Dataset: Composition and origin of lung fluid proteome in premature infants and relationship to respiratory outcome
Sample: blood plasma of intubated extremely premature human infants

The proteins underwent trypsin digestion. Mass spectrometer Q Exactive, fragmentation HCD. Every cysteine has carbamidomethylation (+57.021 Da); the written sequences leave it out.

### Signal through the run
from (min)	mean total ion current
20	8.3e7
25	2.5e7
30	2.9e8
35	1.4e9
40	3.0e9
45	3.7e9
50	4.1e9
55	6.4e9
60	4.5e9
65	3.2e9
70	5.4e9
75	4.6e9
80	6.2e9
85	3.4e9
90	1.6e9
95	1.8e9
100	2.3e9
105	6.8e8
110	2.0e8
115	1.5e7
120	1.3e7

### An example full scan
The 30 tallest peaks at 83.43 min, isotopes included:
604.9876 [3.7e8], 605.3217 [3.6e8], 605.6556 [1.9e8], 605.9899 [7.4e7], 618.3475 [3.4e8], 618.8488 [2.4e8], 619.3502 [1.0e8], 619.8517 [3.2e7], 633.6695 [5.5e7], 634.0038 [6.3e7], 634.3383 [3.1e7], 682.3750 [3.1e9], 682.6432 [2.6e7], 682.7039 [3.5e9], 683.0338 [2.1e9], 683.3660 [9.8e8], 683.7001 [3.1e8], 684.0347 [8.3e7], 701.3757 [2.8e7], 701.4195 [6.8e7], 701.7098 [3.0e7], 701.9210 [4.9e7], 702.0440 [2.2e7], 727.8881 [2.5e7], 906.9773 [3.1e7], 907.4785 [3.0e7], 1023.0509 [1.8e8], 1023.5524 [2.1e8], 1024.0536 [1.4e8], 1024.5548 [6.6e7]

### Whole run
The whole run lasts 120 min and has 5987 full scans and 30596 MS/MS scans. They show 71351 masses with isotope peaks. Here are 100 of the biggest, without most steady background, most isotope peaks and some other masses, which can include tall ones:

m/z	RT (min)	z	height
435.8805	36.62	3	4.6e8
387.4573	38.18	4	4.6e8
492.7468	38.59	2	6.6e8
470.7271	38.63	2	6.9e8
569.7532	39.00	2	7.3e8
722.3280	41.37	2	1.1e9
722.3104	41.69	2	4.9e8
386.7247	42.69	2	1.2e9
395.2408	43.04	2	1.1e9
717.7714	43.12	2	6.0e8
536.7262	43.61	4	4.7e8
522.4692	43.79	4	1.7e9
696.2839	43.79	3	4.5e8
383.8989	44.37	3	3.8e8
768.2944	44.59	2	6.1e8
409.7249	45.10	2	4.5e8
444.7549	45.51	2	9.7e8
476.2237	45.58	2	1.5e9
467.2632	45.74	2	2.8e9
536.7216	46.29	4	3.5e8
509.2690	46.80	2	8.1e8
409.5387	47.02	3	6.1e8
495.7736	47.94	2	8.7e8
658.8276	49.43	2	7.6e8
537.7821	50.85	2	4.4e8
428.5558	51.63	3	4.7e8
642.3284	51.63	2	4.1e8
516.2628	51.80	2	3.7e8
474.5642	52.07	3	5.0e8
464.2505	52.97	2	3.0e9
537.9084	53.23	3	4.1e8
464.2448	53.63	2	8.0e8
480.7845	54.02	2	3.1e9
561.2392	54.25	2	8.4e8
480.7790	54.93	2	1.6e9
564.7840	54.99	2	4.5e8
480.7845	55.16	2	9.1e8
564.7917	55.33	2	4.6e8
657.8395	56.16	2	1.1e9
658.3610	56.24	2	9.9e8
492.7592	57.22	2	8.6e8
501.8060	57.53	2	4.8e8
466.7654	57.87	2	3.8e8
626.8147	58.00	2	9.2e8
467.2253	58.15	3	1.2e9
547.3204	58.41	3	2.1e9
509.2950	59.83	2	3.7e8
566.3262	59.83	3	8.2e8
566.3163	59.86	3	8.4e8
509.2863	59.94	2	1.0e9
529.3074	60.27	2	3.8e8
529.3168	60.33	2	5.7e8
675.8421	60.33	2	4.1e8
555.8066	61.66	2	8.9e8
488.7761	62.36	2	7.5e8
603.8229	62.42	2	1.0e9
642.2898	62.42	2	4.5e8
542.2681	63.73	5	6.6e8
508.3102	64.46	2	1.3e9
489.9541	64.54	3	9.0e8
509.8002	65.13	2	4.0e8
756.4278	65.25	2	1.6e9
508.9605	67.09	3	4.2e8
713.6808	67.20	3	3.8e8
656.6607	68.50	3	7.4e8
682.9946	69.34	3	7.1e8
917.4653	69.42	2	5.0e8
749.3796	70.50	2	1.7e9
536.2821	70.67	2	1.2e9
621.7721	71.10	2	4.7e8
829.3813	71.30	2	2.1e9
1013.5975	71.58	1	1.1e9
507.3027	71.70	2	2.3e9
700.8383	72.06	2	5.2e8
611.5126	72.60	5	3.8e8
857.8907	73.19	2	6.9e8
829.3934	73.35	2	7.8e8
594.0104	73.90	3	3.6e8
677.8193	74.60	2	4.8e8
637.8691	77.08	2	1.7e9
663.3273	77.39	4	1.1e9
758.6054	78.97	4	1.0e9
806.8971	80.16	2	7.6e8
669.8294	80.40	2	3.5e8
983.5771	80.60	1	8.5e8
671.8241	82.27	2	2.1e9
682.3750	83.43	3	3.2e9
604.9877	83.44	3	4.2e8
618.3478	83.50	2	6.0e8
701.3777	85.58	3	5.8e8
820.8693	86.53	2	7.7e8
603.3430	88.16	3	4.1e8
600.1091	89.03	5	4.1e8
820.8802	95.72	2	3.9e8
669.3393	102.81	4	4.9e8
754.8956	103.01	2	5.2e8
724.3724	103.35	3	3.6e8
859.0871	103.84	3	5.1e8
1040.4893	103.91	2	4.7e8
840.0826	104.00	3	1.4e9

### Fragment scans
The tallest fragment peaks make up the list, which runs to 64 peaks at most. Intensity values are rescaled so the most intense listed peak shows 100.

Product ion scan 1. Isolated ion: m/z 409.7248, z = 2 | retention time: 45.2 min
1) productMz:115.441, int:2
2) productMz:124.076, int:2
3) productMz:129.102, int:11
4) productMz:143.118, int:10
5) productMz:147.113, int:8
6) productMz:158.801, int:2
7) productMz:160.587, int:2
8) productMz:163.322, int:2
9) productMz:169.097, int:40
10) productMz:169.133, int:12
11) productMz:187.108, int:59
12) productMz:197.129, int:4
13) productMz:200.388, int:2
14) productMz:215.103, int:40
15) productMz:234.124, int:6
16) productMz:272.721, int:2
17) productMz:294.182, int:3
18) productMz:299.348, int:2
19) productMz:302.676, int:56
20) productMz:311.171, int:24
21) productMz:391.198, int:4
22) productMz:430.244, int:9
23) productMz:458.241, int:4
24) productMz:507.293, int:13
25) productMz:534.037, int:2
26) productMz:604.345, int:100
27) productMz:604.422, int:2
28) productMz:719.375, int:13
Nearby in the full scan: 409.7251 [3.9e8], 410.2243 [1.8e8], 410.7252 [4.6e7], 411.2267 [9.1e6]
Peak labels: 147.11 [y1], 294.18 [y2], 507.29 [y4], 604.35 [y5], 302.68 [y5^2], 719.38 [y6], 215.10 [b2], 129.10 [y1-H2O], 391.20 [y3-NH3], 187.11 [a2], 169.13 [internal-PV-CO], 197.13 [internal-PV], 311.17 [internal-PVN], 458.24 [internal-PVNF]
Rank 1: VDPVNFK (prob. 98%)

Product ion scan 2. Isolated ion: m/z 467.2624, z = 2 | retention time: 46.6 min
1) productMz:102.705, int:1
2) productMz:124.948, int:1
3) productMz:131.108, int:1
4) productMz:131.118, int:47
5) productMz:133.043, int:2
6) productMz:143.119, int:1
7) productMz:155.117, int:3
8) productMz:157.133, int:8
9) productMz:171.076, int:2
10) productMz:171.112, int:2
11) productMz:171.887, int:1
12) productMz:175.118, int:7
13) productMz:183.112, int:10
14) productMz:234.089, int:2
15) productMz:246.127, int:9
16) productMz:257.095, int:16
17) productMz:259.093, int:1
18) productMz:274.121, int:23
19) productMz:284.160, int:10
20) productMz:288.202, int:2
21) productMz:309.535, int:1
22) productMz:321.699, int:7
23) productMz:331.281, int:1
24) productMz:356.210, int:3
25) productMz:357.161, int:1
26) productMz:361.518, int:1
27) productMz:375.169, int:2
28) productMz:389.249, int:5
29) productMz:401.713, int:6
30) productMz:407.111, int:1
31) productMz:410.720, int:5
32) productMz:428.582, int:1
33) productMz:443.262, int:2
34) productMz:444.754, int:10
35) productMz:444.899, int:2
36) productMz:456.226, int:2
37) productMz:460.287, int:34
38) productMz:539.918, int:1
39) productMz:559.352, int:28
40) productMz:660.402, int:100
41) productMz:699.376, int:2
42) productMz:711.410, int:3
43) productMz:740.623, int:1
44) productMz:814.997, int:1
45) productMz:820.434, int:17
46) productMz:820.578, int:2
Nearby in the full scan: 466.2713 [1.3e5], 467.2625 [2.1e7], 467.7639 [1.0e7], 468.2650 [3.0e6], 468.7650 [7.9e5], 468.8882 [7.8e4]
Peak labels: 175.12 [y1], 288.20 [y2], 389.25 [y3], 460.29 [y4], 559.35 [y5], 660.40 [y6], 820.43 [y7], 410.72 [y7^2], 274.12 [b2], 375.17 [b3], 443.26 [y4-NH3], 321.70 [y6-H2O^2], 401.71 [y7-H2O^2], 357.16 [b3-H2O], 456.23 [b4-H2O], 246.13 [a2], 143.12 [internal-VA-CO], 171.11 [internal-VA], 133.04 [imm(C(cam))]
Rank 1: LCTVATLR (prob. 99%)

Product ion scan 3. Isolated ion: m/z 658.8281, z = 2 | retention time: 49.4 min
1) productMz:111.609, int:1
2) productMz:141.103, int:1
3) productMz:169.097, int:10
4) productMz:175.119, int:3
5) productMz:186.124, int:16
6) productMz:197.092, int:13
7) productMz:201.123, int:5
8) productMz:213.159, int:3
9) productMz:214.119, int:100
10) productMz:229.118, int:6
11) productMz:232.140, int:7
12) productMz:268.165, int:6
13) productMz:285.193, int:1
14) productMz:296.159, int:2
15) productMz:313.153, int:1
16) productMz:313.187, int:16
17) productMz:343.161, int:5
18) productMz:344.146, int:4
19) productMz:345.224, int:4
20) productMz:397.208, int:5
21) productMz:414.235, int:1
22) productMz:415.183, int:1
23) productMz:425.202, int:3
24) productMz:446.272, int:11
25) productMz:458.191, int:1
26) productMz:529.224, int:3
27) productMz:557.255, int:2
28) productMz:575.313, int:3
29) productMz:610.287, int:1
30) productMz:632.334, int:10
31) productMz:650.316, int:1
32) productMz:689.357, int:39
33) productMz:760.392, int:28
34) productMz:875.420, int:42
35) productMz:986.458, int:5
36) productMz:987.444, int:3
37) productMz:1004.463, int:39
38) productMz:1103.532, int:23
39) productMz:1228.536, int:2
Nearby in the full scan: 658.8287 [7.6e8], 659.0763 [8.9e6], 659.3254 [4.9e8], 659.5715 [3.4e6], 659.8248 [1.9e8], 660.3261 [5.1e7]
Peak labels: 175.12 [y1], 232.14 [y2], 345.22 [y3], 446.27 [y4], 575.31 [y5], 632.33 [y6], 689.36 [y7], 760.39 [y8], 875.42 [y9], 1004.46 [y10], 1103.53 [y11], 214.12 [b2], 313.19 [b3], 557.26 [b5], 986.46 [y10-H2O], 987.44 [y10-NH3], 197.09 [b2-NH3], 296.16 [b3-NH3], 425.20 [b4-NH3], 610.29 [b6-H2O], 186.12 [a2], 285.19 [a3], 650.32 [p-NH3^2], 201.12 [internal-VE-CO], 229.12 [internal-VE], 343.16 [internal-NVE], 344.15 [internal-VED], 415.18 [internal-VEDA], 458.19 [internal-NVED]
Rank 1: VNVEDAGGETLGR (prob. 99%)

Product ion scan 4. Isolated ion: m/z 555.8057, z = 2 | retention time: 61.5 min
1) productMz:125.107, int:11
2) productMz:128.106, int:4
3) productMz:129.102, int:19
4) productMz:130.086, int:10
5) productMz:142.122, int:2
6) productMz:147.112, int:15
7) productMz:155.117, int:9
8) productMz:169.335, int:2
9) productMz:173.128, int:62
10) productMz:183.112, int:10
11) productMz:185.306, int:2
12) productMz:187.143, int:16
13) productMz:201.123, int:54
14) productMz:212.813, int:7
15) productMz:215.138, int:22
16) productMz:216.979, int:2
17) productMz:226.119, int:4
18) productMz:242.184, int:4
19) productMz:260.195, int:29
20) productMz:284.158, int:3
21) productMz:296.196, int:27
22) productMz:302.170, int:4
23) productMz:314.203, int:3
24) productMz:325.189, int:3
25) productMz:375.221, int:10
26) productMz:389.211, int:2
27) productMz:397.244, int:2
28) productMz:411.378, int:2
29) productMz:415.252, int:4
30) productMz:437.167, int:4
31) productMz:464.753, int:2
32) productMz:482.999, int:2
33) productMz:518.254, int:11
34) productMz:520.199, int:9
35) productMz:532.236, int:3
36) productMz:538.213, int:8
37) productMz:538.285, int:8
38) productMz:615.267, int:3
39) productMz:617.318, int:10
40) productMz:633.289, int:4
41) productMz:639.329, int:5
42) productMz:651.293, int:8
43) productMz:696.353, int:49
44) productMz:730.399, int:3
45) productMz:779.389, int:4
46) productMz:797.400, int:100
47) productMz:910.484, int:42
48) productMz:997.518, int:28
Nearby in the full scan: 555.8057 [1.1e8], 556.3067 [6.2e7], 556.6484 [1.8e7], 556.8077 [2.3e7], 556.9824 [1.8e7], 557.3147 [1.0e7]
Peak labels: 147.11 [y1], 260.20 [y2], 375.22 [y3], 538.29 [y4], 639.33 [y5], 696.35 [y6], 797.40 [y7], 910.48 [y8], 997.52 [y9], 201.12 [b2], 314.20 [b3], 415.25 [b4], 129.10 [y1-H2O], 130.09 [y1-NH3], 242.18 [y2-H2O], 779.39 [y7-H2O], 183.11 [b2-H2O], 296.20 [b3-H2O], 397.24 [b4-H2O], 173.13 [a2], 187.14 [internal-IT-CO], 215.14 [internal-IT], 284.16 [internal-SIT-H2O], 302.17 [internal-SIT], 437.17 [internal-GTYD]
Rank 1: LSITGTYDLK (prob. 99%)

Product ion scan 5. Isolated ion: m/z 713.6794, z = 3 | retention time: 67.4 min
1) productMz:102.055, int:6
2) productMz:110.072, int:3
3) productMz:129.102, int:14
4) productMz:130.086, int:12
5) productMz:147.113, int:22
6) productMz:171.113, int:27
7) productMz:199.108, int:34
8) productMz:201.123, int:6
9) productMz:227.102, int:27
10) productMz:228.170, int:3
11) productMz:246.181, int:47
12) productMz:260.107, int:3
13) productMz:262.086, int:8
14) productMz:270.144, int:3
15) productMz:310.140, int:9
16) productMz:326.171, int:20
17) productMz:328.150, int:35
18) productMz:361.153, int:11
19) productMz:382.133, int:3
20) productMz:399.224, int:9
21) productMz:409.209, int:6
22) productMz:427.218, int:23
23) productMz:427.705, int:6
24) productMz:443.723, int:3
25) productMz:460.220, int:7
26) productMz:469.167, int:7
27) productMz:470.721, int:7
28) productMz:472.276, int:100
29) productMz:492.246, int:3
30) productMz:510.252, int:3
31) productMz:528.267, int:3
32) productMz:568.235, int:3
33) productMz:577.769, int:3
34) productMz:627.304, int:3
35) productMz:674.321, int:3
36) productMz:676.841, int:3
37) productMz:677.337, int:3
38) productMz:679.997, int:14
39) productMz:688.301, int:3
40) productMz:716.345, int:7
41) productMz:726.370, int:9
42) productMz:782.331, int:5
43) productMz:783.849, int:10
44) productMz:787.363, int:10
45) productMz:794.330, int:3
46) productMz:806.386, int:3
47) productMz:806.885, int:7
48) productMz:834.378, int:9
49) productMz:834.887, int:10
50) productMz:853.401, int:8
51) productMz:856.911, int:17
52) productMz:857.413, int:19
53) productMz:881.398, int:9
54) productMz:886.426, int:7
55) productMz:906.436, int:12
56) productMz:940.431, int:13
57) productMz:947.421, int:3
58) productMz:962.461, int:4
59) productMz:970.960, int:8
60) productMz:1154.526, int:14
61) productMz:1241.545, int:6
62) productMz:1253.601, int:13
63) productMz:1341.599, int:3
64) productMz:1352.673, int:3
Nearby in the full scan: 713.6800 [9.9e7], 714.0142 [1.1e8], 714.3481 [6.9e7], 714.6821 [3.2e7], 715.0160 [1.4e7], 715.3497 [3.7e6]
Peak labels: 147.11 [y1], 246.18 [y2], 472.28 [y4], 716.35 [y6], 853.40 [y7], 940.43 [y8], 470.72 [y8^2], 1154.53 [y10], 577.77 [y10^2], 1253.60 [y11], 627.30 [y11^2], 1352.67 [y12], 676.84 [y12^2], 726.37 [y13^2], 806.39 [y14^2], 856.91 [y15^2], 906.44 [y16^2], 970.96 [y17^2], 680.00 [y18^3], 199.11 [b2], 328.15 [b3], 427.22 [b4], 528.27 [b5], 688.30 [b6], 787.36 [b7], 886.43 [b8], 834.38 [b15^2], 947.42 [b17^2], 129.10 [y1-H2O], 130.09 [y1-NH3], 228.17 [y2-H2O], 962.46 [y17-NH3^2], 310.14 [b3-H2O], 409.21 [b4-H2O], 510.25 [b5-H2O], 171.11 [a2], 399.22 [a4], 201.12 [internal-VT], 227.10 [internal-PE], 260.11 [internal-CV], 262.09 [internal-TC], 326.17 [internal-PEV], 361.15 [internal-VTC], 382.13 [internal-HED], 460.22 [internal-VTCV], 469.17 [internal-SHED], 102.06 [imm(E)], 110.07 [imm(H)], 677.34 [y12^2 M+1], 857.41 [y15^2 M+1]
Rank 1: TPEVTCVVVDVSHEDPEVK (prob. 99%)

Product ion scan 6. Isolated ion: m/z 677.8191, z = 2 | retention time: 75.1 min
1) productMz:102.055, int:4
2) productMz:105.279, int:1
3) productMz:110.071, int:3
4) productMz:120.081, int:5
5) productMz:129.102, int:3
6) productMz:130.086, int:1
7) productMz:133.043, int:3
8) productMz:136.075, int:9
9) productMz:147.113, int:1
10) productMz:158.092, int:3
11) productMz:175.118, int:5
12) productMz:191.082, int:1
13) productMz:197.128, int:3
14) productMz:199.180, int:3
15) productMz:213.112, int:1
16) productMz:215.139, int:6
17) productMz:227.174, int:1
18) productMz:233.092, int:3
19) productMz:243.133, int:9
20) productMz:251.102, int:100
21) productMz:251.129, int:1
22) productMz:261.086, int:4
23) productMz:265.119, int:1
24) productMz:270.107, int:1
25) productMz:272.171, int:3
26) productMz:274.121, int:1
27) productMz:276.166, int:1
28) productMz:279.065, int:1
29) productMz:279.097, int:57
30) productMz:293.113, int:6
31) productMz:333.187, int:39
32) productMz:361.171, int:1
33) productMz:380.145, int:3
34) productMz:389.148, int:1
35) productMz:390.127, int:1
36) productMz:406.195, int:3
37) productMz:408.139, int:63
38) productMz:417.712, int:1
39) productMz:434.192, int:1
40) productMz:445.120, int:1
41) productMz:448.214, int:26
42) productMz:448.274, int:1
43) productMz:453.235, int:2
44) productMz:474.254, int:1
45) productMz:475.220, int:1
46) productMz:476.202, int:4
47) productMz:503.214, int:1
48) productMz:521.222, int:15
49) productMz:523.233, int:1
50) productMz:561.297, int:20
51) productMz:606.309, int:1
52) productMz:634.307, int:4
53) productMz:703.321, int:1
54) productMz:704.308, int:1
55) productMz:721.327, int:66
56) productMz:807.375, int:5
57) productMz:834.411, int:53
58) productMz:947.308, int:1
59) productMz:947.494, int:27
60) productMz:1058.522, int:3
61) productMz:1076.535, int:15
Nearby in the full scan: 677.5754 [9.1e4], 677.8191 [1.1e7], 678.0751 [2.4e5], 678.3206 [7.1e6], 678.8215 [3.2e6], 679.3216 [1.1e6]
Peak labels: 175.12 [y1], 276.17 [y2], 333.19 [y3], 448.21 [y4], 561.30 [y5], 721.33 [y6], 361.17 [y6^2], 834.41 [y7], 417.71 [y7^2], 947.49 [y8], 474.25 [y8^2], 1076.54 [y9], 279.10 [b2], 408.14 [b3], 521.22 [b4], 634.31 [b5], 158.09 [y1-NH3], 703.32 [y6-H2O], 704.31 [y6-NH3], 1058.52 [y9-H2O], 261.09 [b2-H2O], 390.13 [b3-H2O], 503.21 [b4-H2O], 251.10 [a2], 380.15 [a3], 606.31 [a5], 199.18 [internal-LL-CO], 215.14 [internal-EL-CO], 227.17 [internal-LL], 243.13 [internal-EL], 265.12 [internal-YE-CO], 274.12 [internal-LC], 293.11 [internal-YE], 389.15 [internal-CLD], 406.20 [internal-YEL], 102.06 [imm(E)], 133.04 [imm(C(cam))], 136.08 [imm(Y)]
Rank 1: DYELLCLDGTR (prob. 99%)

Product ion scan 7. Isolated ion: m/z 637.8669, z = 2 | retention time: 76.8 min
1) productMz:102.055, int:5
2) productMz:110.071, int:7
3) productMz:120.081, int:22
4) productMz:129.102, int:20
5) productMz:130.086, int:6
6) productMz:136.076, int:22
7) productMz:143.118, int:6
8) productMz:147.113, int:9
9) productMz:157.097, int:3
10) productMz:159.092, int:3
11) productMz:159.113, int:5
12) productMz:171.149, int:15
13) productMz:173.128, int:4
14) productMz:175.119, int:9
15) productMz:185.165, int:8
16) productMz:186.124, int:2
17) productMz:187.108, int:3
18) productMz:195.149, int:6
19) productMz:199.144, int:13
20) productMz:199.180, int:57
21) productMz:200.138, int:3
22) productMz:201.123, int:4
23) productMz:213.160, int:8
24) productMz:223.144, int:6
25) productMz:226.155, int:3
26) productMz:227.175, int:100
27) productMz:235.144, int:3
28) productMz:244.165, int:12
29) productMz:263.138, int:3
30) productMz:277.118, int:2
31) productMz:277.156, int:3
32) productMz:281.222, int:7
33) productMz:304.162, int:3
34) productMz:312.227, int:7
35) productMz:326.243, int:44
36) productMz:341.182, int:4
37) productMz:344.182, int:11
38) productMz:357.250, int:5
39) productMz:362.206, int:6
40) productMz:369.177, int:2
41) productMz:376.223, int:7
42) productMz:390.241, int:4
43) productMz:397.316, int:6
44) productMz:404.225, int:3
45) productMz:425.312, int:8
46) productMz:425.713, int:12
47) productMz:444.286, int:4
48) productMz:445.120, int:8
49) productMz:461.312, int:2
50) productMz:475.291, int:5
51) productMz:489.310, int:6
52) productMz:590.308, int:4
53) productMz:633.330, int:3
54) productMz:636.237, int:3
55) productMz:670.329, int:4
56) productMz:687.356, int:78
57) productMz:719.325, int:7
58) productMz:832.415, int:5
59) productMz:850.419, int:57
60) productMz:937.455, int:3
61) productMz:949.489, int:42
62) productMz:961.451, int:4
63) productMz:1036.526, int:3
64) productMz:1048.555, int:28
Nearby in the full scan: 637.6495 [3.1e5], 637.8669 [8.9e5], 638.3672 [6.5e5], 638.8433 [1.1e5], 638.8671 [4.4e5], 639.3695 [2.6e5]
Peak labels: 175.12 [y1], 404.23 [y3], 590.31 [y4], 687.36 [y5], 344.18 [y5^2], 850.42 [y6], 425.71 [y6^2], 949.49 [y7], 1048.56 [y8], 227.18 [b2], 326.24 [b3], 425.31 [b4], 670.33 [y5-NH3], 832.42 [y6-H2O], 199.18 [a2], 397.32 [a4], 171.15 [internal-VV-CO], 185.17 [internal-LV-CO], 199.14 [internal-VV], 213.16 [internal-LV], 235.14 [internal-VY-CO], 263.14 [internal-VY], 312.23 [internal-LVV], 362.21 [internal-VVY], 475.29 [internal-LVVY], 136.08 [imm(Y)], 159.09 [imm(W)]
Rank 1: LLVVYPWTQR (prob. 99%)

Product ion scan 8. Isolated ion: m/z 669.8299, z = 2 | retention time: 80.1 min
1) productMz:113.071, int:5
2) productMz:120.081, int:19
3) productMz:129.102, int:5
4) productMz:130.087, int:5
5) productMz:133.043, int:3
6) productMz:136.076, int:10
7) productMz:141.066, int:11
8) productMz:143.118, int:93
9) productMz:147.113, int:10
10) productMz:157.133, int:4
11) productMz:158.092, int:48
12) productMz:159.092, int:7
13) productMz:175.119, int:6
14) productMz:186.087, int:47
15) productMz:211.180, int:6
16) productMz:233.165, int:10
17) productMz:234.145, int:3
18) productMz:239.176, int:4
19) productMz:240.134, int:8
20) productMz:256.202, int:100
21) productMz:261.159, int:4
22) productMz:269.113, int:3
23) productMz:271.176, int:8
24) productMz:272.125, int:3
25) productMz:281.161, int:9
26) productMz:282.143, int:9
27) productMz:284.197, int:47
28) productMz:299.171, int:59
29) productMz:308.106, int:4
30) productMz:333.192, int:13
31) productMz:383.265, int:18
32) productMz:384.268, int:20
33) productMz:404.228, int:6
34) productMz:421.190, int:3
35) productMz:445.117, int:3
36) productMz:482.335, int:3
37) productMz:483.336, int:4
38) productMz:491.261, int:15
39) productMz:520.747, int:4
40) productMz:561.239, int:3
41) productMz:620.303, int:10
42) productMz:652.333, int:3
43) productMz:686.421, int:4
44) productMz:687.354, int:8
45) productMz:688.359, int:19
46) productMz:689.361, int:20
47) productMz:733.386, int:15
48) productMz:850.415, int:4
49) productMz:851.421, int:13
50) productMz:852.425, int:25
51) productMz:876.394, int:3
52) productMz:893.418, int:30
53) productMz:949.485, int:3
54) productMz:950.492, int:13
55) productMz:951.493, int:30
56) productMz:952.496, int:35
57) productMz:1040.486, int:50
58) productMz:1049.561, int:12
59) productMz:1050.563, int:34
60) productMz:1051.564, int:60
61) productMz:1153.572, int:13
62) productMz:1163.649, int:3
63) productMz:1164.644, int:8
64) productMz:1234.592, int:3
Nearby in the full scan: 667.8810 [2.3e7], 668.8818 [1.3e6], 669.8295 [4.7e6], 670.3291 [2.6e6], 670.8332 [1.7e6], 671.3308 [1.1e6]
Peak labels: 147.11 [y1], 333.19 [y2], 404.23 [y3], 491.26 [y4], 620.30 [y5], 733.39 [y6], 893.42 [y7], 1040.49 [y8], 520.75 [y8^2], 1153.57 [y9], 186.09 [b2], 299.17 [b3], 129.10 [y1-H2O], 130.09 [y1-NH3], 876.39 [y7-NH3], 281.16 [b3-H2O], 282.14 [b3-NH3], 158.09 [a2], 271.18 [a3], 421.19 [internal-LFC], 120.08 [imm(F)], 133.04 [imm(C(cam))], 159.09 [imm(W)]
Rank 1: NALFCLESAWK (prob. 99%)

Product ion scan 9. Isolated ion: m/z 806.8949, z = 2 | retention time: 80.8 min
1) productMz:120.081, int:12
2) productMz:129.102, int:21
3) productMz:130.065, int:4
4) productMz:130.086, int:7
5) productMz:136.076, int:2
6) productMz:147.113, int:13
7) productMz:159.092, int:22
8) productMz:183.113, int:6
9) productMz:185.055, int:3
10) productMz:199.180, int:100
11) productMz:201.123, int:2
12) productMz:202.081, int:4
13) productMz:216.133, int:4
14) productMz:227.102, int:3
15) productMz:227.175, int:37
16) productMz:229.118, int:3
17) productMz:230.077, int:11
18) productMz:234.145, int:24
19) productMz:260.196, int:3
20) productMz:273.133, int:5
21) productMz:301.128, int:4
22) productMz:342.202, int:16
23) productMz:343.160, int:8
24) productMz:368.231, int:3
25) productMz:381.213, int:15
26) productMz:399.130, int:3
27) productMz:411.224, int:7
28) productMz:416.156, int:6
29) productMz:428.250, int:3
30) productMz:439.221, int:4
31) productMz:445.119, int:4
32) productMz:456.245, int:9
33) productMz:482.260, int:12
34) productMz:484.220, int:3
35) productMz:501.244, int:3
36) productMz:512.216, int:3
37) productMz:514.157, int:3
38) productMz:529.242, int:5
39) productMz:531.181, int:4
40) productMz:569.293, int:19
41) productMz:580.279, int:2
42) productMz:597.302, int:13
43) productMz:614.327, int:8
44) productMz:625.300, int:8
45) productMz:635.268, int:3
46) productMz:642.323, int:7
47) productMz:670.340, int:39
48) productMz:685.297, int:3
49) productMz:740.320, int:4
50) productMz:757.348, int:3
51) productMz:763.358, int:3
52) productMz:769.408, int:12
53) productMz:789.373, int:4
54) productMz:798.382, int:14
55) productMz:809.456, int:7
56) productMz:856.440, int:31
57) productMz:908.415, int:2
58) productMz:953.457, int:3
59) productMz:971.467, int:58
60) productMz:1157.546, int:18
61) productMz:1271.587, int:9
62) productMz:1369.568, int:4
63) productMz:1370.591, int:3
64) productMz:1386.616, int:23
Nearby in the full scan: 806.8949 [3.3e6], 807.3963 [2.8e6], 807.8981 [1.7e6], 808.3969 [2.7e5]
Peak labels: 147.11 [y1], 234.15 [y2], 381.21 [y3], 482.26 [y4], 569.29 [y5], 670.34 [y6], 769.41 [y7], 856.44 [y8], 971.47 [y9], 1157.55 [y10], 1271.59 [y11], 1386.62 [y12], 227.18 [b2], 342.20 [b3], 456.25 [b4], 642.32 [b5], 757.35 [b6], 129.10 [y1-H2O], 130.09 [y1-NH3], 216.13 [y2-H2O], 953.46 [y9-H2O], 685.30 [y12-NH3^2], 439.22 [b4-NH3], 625.30 [b5-NH3], 740.32 [b6-NH3], 199.18 [a2], 428.25 [a4], 614.33 [a5], 798.38 [p-NH3^2], 183.11 [internal-VT-H2O], 201.12 [internal-VT], 202.08 [internal-DN-CO], 229.12 [internal-LD], 230.08 [internal-DN], 273.13 [internal-NW-CO], 301.13 [internal-NW], 343.16 [internal-LDN], 416.16 [internal-DNW], 529.24 [internal-LDNW], 531.18 [internal-DNWD], 120.08 [imm(F)], 159.09 [imm(W)]
Rank 1: LLDNWDSVTSTFSK (prob. 99%)

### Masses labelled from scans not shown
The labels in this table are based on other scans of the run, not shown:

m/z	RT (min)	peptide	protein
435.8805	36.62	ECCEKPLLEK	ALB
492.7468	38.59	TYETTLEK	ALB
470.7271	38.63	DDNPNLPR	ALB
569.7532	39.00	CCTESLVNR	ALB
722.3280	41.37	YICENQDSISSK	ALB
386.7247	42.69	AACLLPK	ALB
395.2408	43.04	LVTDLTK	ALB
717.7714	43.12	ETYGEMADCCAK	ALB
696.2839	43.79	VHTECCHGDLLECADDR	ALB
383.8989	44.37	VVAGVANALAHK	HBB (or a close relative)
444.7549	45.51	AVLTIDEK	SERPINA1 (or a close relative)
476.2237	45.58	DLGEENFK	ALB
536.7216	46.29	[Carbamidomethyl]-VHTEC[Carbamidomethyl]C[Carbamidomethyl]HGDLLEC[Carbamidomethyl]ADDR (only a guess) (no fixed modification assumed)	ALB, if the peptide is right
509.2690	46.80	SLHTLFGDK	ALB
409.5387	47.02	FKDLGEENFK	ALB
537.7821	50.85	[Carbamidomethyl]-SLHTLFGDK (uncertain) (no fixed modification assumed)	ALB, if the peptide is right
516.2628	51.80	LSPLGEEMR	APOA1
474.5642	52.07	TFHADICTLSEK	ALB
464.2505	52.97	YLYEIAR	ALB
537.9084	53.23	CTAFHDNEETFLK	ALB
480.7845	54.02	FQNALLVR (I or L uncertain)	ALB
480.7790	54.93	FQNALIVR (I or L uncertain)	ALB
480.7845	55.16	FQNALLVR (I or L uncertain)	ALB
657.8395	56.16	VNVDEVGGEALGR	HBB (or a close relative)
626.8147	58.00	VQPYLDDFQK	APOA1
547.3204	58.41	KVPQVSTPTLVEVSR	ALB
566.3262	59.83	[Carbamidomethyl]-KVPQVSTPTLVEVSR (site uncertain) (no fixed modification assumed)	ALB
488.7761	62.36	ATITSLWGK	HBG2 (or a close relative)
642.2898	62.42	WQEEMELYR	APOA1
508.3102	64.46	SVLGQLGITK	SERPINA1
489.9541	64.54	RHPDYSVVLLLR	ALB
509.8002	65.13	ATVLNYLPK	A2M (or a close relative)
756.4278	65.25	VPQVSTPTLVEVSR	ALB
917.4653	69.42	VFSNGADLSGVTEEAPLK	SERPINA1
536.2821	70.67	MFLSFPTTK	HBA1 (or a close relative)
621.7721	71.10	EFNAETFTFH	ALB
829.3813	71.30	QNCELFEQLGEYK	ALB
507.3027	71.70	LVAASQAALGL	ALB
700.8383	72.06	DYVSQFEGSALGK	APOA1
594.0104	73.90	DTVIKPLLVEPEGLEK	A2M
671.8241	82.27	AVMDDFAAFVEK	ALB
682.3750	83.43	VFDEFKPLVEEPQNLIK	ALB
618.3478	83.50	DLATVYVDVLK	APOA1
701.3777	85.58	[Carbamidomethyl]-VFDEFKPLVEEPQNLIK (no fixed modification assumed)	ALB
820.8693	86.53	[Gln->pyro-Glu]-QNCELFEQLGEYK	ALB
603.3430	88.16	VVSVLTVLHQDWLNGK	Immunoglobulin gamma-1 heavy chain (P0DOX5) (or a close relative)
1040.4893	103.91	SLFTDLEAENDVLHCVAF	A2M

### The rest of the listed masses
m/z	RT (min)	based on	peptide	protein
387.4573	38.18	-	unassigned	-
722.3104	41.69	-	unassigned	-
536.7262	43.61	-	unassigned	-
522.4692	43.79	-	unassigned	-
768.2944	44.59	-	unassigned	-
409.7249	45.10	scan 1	VDPVNFK	HBA1 (or a close relative)
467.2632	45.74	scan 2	LCTVATLR	ALB
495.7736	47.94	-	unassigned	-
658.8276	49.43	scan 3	VNVEDAGGETLGR	HBG2 (or a close relative)
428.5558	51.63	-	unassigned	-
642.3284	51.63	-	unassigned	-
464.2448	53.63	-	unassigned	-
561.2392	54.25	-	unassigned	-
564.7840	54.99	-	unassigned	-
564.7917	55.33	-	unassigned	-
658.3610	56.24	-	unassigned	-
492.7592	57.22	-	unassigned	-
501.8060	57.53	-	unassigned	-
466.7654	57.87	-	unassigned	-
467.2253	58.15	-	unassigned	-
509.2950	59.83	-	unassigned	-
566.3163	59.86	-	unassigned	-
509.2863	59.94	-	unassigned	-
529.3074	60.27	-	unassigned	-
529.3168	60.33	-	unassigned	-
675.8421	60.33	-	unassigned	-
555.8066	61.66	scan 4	LSITGTYDLK	SERPINA1
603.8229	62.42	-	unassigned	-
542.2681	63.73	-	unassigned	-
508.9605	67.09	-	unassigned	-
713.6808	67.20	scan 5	TPEVTCVVVDVSHEDPEVK	Immunoglobulin gamma-1 heavy chain (P0DOX5) (or a close relative)
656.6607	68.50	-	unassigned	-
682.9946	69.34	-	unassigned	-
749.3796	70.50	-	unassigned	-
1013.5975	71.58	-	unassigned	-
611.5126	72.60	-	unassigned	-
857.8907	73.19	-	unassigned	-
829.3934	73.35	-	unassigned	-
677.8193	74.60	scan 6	DYELLCLDGTR	TF
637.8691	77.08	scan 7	LLVVYPWTQR	HBB (or a close relative)
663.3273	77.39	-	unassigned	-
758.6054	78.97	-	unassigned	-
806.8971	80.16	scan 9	LLDNWDSVTSTFSK	APOA1
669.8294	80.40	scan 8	NALFCLESAWK	A2M
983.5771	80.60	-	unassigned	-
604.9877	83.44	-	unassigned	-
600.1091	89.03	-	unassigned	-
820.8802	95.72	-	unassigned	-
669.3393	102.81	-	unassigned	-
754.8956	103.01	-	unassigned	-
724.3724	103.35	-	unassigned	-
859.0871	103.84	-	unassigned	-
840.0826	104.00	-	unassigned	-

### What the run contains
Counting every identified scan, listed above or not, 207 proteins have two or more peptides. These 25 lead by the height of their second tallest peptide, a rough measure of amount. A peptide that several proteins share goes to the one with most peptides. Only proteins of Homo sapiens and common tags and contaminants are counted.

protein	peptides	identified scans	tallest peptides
Albumin (ALB, P02768)	170	1817	3.3e9 3.2e9 3.1e9
Hemoglobin subunit alpha (HBA1, P69905)	28	163	1.2e9 1.1e9 7.9e8
Hemoglobin subunit beta (HBB, P68871)	17	125	1.7e9 1.1e9 4.3e8
Alpha-1-antitrypsin (SERPINA1, P01009)	53	260	1.3e9 9.7e8 8.9e8
Apolipoprotein A-I (APOA1, P02647)	40	158	9.2e8 7.6e8 6.0e8
Hemoglobin subunit gamma-2 (HBG2, P69892)	14	72	7.6e8 7.5e8 3.3e8
Alpha-2-macroglobulin (A2M, P01023)	157	701	4.9e8 4.7e8 4.3e8
Immunoglobulin gamma-1 heavy chain (P0DOX5)	28	123	4.1e8 3.8e8 2.2e8
Serotransferrin (TF, P02787)	68	286	4.8e8 3.6e8 3.5e8
Trypsin (P00761, Sus scrofa), a common contaminant	7	27	3.6e8 2.5e8 1.7e8
Alpha-2-HS-glycoprotein (AHSG, P02765)	23	138	2.3e8 2.1e8 1.6e8
Angiotensinogen (AGT, P01019)	24	85	1.9e8 1.9e8 1.2e8
Fibrinogen gamma chain (FGG, P02679)	36	81	3.2e8 1.8e8 1.3e8
Complement C3 (C3, P01024)	108	295	1.8e8 1.7e8 1.1e8
Apolipoprotein A-II (APOA2, P02652)	17	43	2.4e8 1.3e8 2.8e7
Apolipoprotein A-IV (APOA4, P06727)	27	72	2.4e8 1.1e8 9.2e7
Alpha-1-acid glycoprotein 1 (ORM1, P02763)	12	39	1.7e8 1.1e8 1.1e8
Immunoglobulin kappa light chain (P0DOX7)	12	77	2.6e8 1.0e8 3.3e7
Fibrinogen beta chain (FGB, P02675)	33	88	1.2e8 9.6e7 8.1e7
Fibrinogen alpha chain (FGA, P02671)	41	89	1.4e8 9.1e7 7.5e7
Immunoglobulin heavy constant gamma 2 (IGHG2, P01859)	10	31	1.3e8 9.0e7 3.5e7
Alpha-fetoprotein (AFP, P02771)	50	95	8.7e7 7.7e7 5.3e7
Vitamin D-binding protein (GC, P02774)	33	97	8.6e7 7.0e7 6.9e7
Keratin, type II cytoskeletal 1 (KRT1, P04264), a common contaminant	29	62	2.2e8 6.7e7 6.6e7
Beta-2-glycoprotein 1 (APOH, P02749)	22	50	8.0e7 6.4e7 4.6e7